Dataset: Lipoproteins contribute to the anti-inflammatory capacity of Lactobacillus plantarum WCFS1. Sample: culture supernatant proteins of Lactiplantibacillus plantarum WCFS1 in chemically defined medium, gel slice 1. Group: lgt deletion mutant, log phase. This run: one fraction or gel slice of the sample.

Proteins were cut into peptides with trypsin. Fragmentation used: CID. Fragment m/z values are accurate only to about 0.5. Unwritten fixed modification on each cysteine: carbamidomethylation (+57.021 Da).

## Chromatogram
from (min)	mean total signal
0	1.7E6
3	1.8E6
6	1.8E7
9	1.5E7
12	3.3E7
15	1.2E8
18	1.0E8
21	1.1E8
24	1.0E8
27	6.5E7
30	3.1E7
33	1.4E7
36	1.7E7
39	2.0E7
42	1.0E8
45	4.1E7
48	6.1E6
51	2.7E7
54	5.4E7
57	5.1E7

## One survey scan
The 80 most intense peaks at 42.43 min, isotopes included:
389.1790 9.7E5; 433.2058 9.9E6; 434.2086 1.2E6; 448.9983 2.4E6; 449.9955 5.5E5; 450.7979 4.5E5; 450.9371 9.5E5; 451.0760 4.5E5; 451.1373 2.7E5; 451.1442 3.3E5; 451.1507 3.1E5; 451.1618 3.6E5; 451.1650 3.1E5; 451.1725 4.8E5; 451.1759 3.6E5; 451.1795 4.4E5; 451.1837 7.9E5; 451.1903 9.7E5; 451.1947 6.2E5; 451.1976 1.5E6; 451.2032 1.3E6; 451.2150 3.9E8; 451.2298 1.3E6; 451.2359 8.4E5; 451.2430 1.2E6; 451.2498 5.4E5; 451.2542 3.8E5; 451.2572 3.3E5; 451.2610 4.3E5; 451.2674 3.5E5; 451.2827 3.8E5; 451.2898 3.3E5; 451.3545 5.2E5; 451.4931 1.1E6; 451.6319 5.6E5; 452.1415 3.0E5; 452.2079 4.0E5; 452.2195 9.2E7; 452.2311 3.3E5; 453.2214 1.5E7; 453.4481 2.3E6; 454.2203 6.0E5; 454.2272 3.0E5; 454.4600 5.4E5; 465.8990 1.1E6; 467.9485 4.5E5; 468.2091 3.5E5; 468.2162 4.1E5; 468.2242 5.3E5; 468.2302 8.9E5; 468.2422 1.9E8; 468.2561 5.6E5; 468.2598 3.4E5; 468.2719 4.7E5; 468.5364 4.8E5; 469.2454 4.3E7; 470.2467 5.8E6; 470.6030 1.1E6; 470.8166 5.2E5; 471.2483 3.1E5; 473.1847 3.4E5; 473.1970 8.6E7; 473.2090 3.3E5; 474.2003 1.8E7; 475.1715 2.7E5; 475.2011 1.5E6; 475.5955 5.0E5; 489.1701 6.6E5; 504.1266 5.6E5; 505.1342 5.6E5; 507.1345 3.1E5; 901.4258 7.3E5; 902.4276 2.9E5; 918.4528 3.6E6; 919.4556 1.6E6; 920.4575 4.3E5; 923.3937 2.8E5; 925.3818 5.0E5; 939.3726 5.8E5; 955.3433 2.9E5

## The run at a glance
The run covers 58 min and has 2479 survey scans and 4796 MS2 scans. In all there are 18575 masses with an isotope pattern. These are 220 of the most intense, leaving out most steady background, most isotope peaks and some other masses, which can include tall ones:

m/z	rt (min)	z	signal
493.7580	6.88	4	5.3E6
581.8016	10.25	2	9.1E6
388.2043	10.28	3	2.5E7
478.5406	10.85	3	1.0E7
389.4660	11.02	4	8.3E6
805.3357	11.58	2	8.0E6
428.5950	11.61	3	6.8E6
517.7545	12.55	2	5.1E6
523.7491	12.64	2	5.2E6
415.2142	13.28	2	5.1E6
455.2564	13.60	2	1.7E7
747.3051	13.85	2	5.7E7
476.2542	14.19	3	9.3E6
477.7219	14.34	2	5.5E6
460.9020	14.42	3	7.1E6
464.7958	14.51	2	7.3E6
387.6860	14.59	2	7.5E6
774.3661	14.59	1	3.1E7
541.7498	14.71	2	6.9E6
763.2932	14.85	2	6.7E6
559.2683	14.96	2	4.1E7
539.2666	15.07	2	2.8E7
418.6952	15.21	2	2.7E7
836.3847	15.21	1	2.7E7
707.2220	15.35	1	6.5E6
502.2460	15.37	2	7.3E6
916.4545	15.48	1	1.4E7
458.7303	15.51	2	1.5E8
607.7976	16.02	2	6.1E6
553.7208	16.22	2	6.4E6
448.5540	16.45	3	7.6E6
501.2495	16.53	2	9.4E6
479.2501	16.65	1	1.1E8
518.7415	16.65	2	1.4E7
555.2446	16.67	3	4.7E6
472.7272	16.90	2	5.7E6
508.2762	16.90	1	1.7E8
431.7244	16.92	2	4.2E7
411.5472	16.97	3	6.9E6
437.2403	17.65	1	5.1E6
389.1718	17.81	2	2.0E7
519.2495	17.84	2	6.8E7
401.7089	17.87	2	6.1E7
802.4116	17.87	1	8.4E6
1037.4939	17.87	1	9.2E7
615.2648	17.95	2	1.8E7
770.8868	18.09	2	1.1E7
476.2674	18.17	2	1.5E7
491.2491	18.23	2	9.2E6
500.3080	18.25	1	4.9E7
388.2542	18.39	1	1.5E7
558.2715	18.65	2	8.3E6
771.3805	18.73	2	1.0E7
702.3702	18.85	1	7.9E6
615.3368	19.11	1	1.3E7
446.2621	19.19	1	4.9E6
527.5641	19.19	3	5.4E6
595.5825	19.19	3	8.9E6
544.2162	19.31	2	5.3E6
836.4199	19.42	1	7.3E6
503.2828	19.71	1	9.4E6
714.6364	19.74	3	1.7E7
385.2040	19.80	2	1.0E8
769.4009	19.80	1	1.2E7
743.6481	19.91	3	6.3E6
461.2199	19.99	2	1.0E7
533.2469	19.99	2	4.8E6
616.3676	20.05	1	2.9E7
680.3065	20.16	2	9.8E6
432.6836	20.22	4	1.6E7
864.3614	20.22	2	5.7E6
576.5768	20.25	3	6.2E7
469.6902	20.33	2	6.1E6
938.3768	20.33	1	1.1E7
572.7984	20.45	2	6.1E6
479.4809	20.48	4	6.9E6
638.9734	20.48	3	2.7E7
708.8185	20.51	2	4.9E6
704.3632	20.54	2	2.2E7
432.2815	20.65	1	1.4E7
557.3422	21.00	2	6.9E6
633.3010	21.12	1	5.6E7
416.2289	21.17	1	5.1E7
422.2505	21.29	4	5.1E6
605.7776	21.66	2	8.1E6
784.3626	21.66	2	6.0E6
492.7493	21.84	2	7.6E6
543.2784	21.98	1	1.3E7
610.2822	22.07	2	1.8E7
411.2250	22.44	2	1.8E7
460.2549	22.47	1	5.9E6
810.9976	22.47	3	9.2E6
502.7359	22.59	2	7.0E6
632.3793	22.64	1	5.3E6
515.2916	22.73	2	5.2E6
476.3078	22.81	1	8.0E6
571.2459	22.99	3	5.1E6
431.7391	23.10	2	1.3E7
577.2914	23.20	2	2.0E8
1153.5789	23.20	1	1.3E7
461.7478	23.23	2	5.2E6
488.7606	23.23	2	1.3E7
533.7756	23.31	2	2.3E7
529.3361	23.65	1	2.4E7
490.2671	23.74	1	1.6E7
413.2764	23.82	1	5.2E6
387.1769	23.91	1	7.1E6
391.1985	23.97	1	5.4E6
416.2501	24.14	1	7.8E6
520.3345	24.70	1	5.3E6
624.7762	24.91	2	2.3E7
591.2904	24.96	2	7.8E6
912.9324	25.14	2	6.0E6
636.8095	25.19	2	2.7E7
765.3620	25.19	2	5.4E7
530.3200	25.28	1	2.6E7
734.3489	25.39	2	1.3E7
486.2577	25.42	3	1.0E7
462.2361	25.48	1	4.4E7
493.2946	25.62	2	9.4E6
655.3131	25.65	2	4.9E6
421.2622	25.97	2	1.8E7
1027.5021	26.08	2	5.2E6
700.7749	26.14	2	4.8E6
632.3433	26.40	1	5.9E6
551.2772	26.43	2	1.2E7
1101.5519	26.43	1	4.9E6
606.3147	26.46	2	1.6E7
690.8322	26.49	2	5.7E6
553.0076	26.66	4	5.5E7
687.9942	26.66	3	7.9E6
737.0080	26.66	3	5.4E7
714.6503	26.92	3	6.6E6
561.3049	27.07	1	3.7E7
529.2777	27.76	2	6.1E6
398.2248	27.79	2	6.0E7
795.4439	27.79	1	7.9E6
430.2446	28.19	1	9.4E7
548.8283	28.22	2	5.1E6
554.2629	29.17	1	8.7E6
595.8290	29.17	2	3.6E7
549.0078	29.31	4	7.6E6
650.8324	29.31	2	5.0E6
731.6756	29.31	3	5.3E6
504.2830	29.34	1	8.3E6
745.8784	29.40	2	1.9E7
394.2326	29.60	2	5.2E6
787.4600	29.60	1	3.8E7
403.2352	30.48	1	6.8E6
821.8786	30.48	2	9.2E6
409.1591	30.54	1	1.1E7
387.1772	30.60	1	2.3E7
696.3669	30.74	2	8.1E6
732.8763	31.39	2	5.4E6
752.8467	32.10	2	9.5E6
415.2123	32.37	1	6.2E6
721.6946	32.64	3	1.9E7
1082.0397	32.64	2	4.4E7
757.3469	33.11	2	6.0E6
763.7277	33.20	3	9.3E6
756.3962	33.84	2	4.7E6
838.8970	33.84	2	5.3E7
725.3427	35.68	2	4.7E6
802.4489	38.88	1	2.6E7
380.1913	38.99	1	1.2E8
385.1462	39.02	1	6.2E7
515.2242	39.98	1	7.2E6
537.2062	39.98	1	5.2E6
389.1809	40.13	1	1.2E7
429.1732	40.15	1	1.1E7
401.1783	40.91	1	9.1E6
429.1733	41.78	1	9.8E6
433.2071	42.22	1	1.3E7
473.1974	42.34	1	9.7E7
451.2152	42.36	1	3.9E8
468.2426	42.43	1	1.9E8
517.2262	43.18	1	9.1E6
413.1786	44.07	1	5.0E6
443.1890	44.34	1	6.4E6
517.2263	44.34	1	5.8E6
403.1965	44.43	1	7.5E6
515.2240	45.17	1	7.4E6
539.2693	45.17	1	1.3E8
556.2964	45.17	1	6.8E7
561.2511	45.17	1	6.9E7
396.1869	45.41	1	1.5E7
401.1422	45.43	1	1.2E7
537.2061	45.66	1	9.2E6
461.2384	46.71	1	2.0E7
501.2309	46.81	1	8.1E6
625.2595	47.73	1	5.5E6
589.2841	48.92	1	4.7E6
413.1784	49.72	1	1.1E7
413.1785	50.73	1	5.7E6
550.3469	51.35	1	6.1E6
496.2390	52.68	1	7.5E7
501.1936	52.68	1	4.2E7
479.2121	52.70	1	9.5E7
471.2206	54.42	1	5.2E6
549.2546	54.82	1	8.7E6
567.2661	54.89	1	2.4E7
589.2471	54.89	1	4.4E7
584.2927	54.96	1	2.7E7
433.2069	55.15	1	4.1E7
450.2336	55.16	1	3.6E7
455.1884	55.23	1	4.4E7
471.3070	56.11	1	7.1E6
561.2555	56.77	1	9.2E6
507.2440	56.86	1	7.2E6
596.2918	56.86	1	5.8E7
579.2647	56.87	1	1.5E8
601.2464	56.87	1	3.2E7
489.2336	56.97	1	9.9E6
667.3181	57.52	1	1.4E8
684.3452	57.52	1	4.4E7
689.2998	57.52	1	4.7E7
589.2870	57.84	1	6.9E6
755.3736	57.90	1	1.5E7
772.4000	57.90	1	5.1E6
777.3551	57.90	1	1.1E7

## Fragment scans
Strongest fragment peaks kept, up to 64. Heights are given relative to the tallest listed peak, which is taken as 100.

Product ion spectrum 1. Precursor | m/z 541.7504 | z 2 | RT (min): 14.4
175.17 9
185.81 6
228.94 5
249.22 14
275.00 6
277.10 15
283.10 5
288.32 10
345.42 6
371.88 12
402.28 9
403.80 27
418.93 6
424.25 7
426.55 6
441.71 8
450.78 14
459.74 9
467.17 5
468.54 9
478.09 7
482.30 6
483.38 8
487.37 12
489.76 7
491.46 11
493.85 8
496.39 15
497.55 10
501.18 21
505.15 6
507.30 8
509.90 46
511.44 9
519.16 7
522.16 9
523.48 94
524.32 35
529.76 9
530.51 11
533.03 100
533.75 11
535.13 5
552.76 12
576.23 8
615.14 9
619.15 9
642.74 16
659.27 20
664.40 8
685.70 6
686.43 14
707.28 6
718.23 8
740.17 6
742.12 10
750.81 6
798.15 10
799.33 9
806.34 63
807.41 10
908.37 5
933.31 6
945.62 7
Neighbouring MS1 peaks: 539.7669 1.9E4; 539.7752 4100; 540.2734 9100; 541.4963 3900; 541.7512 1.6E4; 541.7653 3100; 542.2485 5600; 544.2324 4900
Assignment: FEM(ox)EQNLR (confidence 0.99)
Source protein: Keratin, type I cytoskeletal 9 (KRT9, P35527, Homo sapiens) (or a close relative), a common contaminant
Explained peaks: 175.17 is y1; 249.22 is a2; 277.10 is b2; 288.32 is y2; 402.28 is y3; 403.80 is y6 2+; 424.25 is b3; 468.54 is y7 2+; 530.51 is y4; 533.03 is p-H2O 2+; 535.13 is b4-H2O; 659.27 is y5; 806.34 is y6; 807.41 is y6 isotope; 908.37 is b7

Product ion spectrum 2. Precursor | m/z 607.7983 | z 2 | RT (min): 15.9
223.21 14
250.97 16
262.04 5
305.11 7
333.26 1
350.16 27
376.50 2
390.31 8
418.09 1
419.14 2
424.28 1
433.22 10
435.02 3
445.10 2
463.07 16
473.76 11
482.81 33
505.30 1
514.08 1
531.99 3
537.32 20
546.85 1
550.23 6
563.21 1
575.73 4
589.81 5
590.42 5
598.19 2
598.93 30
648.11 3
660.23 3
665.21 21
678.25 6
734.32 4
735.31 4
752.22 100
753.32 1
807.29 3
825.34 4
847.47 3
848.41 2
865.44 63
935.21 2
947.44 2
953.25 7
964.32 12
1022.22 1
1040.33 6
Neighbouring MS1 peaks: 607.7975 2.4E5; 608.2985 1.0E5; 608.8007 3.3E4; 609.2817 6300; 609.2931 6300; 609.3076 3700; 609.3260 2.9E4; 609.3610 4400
Assignment: SYVLSQM(ox)QSR (confidence 0.99)
Source protein: Extracellular transglycosylase, with LysM peptidoglycan binding domain (lp_3014, F9USE1)
Explained peaks: 223.21 is a2; 250.97 is b2; 262.04 is y2; 350.16 is b3; 390.31 is y3; 433.22 is y7 2+; 463.07 is b4; 473.76 is y8-H2O 2+; 482.81 is y8 2+; 537.32 is y4; 550.23 is b5; 598.93 is p-H2O 2+; 648.11 is y5-NH3; 660.23 is b6-H2O; 665.21 is y5; 678.25 is b6; 734.32 is y6-H2O; 735.31 is y6-NH3; 752.22 is y6; 753.32 is y6 isotope; 807.29 is b7-H2O; 825.34 is b7; 847.47 is y7-H2O; 865.44 is y7; 953.25 is b8; 964.32 is y8; 1040.33 is b9

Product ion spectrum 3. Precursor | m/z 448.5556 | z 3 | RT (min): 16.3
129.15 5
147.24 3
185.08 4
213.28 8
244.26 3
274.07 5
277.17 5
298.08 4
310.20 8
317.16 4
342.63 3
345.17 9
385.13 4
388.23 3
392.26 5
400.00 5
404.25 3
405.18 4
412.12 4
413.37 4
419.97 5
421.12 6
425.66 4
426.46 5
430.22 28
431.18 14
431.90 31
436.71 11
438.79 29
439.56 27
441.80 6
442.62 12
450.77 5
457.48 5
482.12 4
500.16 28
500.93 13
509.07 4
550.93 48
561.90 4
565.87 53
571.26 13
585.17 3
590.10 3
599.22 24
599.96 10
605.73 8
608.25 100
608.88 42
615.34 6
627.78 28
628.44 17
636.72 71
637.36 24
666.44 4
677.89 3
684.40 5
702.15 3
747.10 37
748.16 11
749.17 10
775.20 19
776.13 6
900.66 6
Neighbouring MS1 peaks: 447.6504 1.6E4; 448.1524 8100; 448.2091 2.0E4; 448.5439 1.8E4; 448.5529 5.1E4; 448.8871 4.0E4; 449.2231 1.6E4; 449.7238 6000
Assignment: AGDTVSEIADTHK (confidence 0.99)
Source protein: Extracellular transglycosylase, with LysM peptidoglycan binding domain (lp_2847, F9URU9)
Explained peaks: 147.24 is y1; 244.26 is b3; 342.63 is y6 2+; 345.17 is b4; 385.13 is y3; 442.62 is p-H2O 3+; 450.77 is y8 2+; 500.16 is y4; 550.93 is y10 2+; 571.26 is y5; 599.22 is b12 2+; 608.25 is y11 2+; 627.78 is y12-H2O 2+; 636.72 is y12 2+; 684.40 is y6

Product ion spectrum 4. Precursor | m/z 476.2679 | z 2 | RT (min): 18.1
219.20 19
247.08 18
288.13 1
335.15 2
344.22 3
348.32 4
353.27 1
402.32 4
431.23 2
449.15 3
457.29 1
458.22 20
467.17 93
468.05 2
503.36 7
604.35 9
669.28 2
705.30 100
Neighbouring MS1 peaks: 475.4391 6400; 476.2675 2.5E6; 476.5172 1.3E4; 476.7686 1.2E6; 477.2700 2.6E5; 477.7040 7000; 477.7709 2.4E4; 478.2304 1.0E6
Assignment: FVTTTNIR (confidence 0.99)
Source protein: Cell wall hydrolase/muramidase (acm2, F9URD9)
Explained peaks: 219.20 is a2; 247.08 is b2; 288.13 is y2; 344.22 is y6-H2O 2+; 348.32 is b3; 402.32 is y3; 431.23 is b4-H2O; 449.15 is b4; 467.17 is p-H2O 2+; 503.36 is y4; 604.35 is y5; 705.30 is y6

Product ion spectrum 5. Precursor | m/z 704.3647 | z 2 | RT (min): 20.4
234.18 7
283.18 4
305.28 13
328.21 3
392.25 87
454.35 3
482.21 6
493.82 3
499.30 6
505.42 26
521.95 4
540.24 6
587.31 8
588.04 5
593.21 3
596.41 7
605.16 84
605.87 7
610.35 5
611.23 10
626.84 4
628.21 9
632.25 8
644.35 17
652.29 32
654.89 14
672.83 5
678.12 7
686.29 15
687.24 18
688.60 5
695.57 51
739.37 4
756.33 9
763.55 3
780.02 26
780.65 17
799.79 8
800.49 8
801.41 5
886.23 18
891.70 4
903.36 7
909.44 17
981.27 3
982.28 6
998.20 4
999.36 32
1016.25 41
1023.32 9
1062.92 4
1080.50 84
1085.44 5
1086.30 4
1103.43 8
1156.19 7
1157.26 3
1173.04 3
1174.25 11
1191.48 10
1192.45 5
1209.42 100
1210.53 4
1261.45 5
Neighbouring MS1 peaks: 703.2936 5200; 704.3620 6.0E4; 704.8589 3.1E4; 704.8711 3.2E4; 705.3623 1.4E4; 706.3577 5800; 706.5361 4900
Assignment: VVEGNEQFISASK (confidence 0.99)
Source protein: Serine protease 1 (PRSS1, P00760, Bos taurus), a common contaminant
Explained peaks: 234.18 is y2; 305.28 is y3; 328.21 is b3; 392.25 is y4; 482.21 is b5-NH3; 499.30 is b5; 505.42 is y5; 605.16 is y11 2+; 610.35 is b6-H2O; 611.23 is b6-NH3; 628.21 is b6; 652.29 is y6; 654.89 is y12 2+; 695.57 is p-H2O 2+; 739.37 is b7-NH3; 756.33 is b7; 780.65 is y7; 886.23 is b8-NH3; 903.36 is b8; 909.44 is y8; 999.36 is b9-NH3; 1016.25 is b9; 1023.32 is y9; 1080.50 is y10; 1085.44 is b10-H2O; 1086.30 is b10-H2O isotope; 1103.43 is b10; 1191.48 is y11-H2O; 1209.42 is y11; 1210.53 is y11 isotope; 1261.45 is b12

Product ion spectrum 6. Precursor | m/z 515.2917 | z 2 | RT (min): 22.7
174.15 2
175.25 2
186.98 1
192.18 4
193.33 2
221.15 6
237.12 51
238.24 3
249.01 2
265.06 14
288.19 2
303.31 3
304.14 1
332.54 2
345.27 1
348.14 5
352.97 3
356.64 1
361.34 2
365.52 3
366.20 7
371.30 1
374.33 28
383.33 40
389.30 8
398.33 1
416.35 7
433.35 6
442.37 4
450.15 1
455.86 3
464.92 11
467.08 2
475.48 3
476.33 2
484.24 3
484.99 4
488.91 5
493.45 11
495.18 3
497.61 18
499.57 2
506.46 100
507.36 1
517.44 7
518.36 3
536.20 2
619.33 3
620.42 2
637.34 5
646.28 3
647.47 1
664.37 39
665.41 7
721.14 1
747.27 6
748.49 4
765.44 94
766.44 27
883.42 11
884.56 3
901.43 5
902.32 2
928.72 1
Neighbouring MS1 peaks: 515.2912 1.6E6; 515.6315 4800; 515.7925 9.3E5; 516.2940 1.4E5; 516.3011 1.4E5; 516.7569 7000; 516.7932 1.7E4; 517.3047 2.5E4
Assignment: TYTFTLRK (confidence 0.99)
Source protein: Oligopeptide ABC transporter, substrate binding protein (oppA, F9UN51)
Explained peaks: 237.12 is a2; 265.06 is b2; 303.31 is y2; 348.14 is b3-H2O; 366.20 is b3; 374.33 is y6-H2O 2+; 383.33 is y6 2+; 416.35 is y3; 464.92 is y7 2+; 495.18 is b4-H2O; 506.46 is p-H2O 2+; 517.44 is y4; 518.36 is y4 isotope; 664.37 is y5; 665.41 is y5 isotope; 765.44 is y6; 766.44 is y6 isotope; 883.42 is b7; 884.56 is b7 isotope

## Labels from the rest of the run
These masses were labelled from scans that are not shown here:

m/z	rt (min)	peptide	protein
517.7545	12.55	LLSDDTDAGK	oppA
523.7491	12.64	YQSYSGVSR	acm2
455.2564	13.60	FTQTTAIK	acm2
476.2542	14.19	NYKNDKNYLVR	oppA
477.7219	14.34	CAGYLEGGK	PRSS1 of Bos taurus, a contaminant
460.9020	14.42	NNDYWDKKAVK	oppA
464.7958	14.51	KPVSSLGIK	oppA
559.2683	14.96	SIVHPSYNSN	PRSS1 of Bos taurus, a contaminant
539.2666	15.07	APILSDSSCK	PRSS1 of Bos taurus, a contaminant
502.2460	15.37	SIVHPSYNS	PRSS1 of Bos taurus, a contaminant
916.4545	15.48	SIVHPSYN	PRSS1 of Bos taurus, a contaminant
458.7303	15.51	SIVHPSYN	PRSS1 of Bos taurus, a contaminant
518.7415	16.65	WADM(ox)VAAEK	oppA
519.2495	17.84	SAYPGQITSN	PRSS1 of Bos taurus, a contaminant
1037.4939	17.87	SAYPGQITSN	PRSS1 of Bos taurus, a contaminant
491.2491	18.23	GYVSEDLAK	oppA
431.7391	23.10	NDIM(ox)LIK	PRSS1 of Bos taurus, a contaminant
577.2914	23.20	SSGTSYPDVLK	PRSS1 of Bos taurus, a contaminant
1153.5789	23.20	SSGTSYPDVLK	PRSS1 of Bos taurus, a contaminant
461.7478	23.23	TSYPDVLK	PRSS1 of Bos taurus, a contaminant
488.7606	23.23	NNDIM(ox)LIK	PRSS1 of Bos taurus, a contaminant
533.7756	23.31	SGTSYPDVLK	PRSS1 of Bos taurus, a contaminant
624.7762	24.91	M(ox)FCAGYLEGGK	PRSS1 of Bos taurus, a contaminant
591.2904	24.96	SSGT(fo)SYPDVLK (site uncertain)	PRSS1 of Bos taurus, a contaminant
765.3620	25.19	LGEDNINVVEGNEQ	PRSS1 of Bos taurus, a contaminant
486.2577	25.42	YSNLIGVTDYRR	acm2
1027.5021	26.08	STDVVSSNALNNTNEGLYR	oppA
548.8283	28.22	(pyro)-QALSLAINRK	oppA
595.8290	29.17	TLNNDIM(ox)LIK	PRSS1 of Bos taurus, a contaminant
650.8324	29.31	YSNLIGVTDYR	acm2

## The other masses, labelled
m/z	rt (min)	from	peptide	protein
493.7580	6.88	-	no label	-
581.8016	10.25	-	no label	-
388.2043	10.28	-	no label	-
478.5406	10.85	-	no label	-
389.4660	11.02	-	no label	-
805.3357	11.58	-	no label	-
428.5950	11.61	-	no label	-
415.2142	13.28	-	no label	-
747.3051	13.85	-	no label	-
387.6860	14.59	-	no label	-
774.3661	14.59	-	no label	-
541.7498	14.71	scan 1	FEM(ox)EQNLR	KRT9 of Homo sapiens (or a close relative), a contaminant
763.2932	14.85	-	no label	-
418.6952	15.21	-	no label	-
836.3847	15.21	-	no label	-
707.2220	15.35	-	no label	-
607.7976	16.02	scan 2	SYVLSQM(ox)QSR	Extracellular transglycosylase, with LysM peptidoglycan binding domain (F9USE1)
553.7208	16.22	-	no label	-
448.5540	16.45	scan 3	AGDTVSEIADTHK	Extracellular transglycosylase, with LysM peptidoglycan binding domain (F9URU9)
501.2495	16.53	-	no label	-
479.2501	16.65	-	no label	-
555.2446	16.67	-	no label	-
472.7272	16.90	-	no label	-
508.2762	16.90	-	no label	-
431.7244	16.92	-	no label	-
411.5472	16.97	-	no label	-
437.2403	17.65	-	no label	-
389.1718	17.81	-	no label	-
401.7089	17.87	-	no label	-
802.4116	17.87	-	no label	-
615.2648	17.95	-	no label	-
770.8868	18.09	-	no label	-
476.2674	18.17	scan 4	FVTTTNIR	acm2
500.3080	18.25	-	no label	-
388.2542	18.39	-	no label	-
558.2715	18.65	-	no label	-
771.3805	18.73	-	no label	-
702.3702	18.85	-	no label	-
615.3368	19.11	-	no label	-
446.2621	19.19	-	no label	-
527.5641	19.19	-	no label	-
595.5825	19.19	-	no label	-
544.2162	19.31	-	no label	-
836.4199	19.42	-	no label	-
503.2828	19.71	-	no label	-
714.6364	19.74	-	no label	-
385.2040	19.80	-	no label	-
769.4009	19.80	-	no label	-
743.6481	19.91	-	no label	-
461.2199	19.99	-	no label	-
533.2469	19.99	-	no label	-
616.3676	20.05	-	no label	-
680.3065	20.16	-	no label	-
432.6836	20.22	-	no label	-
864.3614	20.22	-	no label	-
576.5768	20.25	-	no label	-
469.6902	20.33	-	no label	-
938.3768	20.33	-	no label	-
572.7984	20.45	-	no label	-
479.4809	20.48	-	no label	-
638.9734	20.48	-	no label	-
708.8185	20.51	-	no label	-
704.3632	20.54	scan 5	VVEGNEQFISASK	PRSS1 of Bos taurus, a contaminant
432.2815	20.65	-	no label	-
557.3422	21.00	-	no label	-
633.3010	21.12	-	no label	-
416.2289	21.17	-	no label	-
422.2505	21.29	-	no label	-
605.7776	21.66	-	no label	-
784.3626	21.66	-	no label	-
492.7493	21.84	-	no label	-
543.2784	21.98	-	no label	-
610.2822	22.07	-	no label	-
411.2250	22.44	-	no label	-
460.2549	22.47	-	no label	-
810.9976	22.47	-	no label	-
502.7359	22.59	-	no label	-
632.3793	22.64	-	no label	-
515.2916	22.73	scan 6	TYTFTLRK	oppA
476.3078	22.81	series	likely an ethoxylated polymer, in a series with steps of C2H4O	-
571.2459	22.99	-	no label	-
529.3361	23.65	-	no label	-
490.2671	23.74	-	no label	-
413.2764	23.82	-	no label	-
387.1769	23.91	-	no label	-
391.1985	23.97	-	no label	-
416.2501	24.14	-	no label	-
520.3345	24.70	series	likely an ethoxylated polymer, in a series with steps of C2H4O	-
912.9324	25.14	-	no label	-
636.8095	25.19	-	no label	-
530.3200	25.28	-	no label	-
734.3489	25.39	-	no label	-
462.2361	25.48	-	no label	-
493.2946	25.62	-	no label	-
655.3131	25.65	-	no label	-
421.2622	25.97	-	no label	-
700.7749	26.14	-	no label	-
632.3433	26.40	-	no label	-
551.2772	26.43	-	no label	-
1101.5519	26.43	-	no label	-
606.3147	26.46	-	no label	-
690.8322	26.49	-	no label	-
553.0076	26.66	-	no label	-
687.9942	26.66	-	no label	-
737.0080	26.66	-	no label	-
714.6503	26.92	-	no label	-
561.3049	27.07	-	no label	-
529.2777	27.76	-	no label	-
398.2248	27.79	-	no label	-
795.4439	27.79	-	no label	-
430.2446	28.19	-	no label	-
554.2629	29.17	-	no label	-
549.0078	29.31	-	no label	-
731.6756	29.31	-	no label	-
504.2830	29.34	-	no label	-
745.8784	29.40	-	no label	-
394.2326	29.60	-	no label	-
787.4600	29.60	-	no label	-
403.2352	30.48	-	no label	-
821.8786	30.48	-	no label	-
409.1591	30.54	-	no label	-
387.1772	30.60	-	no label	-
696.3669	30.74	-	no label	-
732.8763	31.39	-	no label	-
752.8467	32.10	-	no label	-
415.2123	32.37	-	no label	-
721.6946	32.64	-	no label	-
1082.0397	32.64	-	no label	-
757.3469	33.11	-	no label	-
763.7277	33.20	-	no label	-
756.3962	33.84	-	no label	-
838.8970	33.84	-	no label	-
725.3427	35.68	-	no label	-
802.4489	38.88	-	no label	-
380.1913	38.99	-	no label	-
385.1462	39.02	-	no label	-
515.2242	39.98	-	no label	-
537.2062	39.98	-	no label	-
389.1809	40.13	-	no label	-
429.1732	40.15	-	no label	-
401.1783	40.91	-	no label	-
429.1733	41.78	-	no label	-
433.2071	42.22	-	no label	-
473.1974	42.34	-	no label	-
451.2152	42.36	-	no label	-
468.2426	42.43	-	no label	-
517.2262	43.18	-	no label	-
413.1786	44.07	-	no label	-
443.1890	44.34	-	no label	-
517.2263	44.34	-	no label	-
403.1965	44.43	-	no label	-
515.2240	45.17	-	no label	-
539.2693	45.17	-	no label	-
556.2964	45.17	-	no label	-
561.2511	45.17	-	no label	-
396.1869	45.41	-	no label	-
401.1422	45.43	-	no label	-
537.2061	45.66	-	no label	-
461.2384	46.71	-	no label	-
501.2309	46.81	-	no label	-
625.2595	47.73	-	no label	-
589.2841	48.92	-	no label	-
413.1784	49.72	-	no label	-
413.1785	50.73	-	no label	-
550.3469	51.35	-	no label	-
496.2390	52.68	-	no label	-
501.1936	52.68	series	likely an ethoxylated polymer, in a series with steps of C2H4O	-
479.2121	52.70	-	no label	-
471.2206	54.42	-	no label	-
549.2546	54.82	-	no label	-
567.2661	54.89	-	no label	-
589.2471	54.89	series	likely an ethoxylated polymer, in a series with steps of C2H4O	-
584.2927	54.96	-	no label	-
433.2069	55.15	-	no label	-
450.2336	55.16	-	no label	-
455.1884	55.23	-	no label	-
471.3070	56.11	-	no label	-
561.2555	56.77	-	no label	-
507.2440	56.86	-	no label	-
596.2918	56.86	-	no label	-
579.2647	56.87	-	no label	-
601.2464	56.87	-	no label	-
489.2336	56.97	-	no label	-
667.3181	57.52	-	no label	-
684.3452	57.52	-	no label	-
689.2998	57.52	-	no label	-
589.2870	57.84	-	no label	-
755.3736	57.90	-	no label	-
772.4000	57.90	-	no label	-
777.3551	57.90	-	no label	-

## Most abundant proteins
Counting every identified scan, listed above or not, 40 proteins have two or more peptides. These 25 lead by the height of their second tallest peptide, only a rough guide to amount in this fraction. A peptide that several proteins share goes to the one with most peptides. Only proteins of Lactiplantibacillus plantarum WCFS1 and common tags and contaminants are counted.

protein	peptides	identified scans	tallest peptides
Serine protease 1 (PRSS1, P00760, Bos taurus), a common contaminant	60	97	2.0E8 1.5E8 6.8E7
Cell wall hydrolase/muramidase (acm2, F9URD9)	50	68	1.7E7 1.5E7 1.0E7
Oligopeptide ABC transporter, substrate binding protein (oppA, F9UN51)	93	155	1.4E7 9.7E6 9.3E6
Extracellular transglycosylase, with LysM peptidoglycan binding domain (lp_2847, F9URU9)	10	16	7.6E6 4.3E6 2.1E6
Extracellular transglycosylase, with LysM peptidoglycan binding domain (lp_3014, F9USE1)	5	10	6.1E6 3.2E6 1.4E6
Keratin, type II cytoskeletal 1 (KRT1, P04264, Homo sapiens), a common contaminant	43	52	3.6E6 2.0E6 2.0E6
Extracellular protein,gamma-D-glutamate-meso-diaminopimelate muropeptidase (lp_3421, F9UUA0)	13	23	4.3E6 1.8E6 1.8E6
Keratin, type I cytoskeletal 10 (KRT10, P13645, Homo sapiens), a common contaminant	21	23	2.0E6 1.6E6 6.2E5
Glyceraldehyde-3-phosphate dehydrogenase (gapB, F9UM10)	14	17	1.3E6 1.3E6 8.5E5
Keratin, type I cytoskeletal 9 (KRT9, P35527, Homo sapiens), a common contaminant	18	22	6.9E6 9.6E5 5.6E5
Adherence protein, chitin-binding domain (lp_1697, F9UP60)	7	10	1.4E6 9.0E5 1.1E5
Putative cell wall hydrolase LytN (LPJSA22_03333, A0A1E3KPR1)	8	15	4.5E6 8.6E5 1.6E5
Lipoprotein, FMN-binding protein (lp_1070, F9UMN8)	15	17	2.2E6 8.5E5 2.6E5
Foldase protein PrsA 1 (prsA1, Q88X05)	14	14	6.6E5 5.5E5 4.2E5
Keratin, type II cytoskeletal 2 epidermal (KRT2, P35908, Homo sapiens), a common contaminant	18	18	3.5E5 3.3E5 1.2E5
Extracellular protein, cell-wall anchored (lp_2145, F9UQ85)	3	3	7.1E5 3.2E5 3.1E4
Cystine ABC transporter, substrate binding protein (lp_3209, F9UTB5)	9	10	4.6E5 2.9E5 2.3E5
Lipoprotein (lp_1812, F9UPF5)	5	5	5.6E5 2.5E5 6.1E4
Mannose-specific adhesin, LPXTG-motif cell wall anchor (msa, F9UN23)	17	21	3.9E5 8.7E4 7.0E4
Lysozyme/muramidase, glycoside hydrolase family 25 (lp_3093, F9USK7)	11	12	9.0E4 7.3E4 5.3E4
Lipoprotein (lp_2350, F9UQQ2)	14	14	1.6E5 6.7E4 4.9E4
Beta-lactoglobulin (LGB, P02754, Bos taurus), a common contaminant	6	6	2.8E5 6.0E4 3.1E4
Mucus-binding protein, LPXTG-motif cell wall anchor (lp_1643, F9UP14)	7	7	9.9E4 5.9E4 2.5E4
Prophage P1 protein 2, mitogenic factor, cell surface lipoprotein (lp_0625, F9UL89)	5	5	9.0E4 4.1E4 2.3E4
Cell surface protein, CscB family (lp_3412, F9UU91)	5	5	5.6E4 3.9E4 3.5E4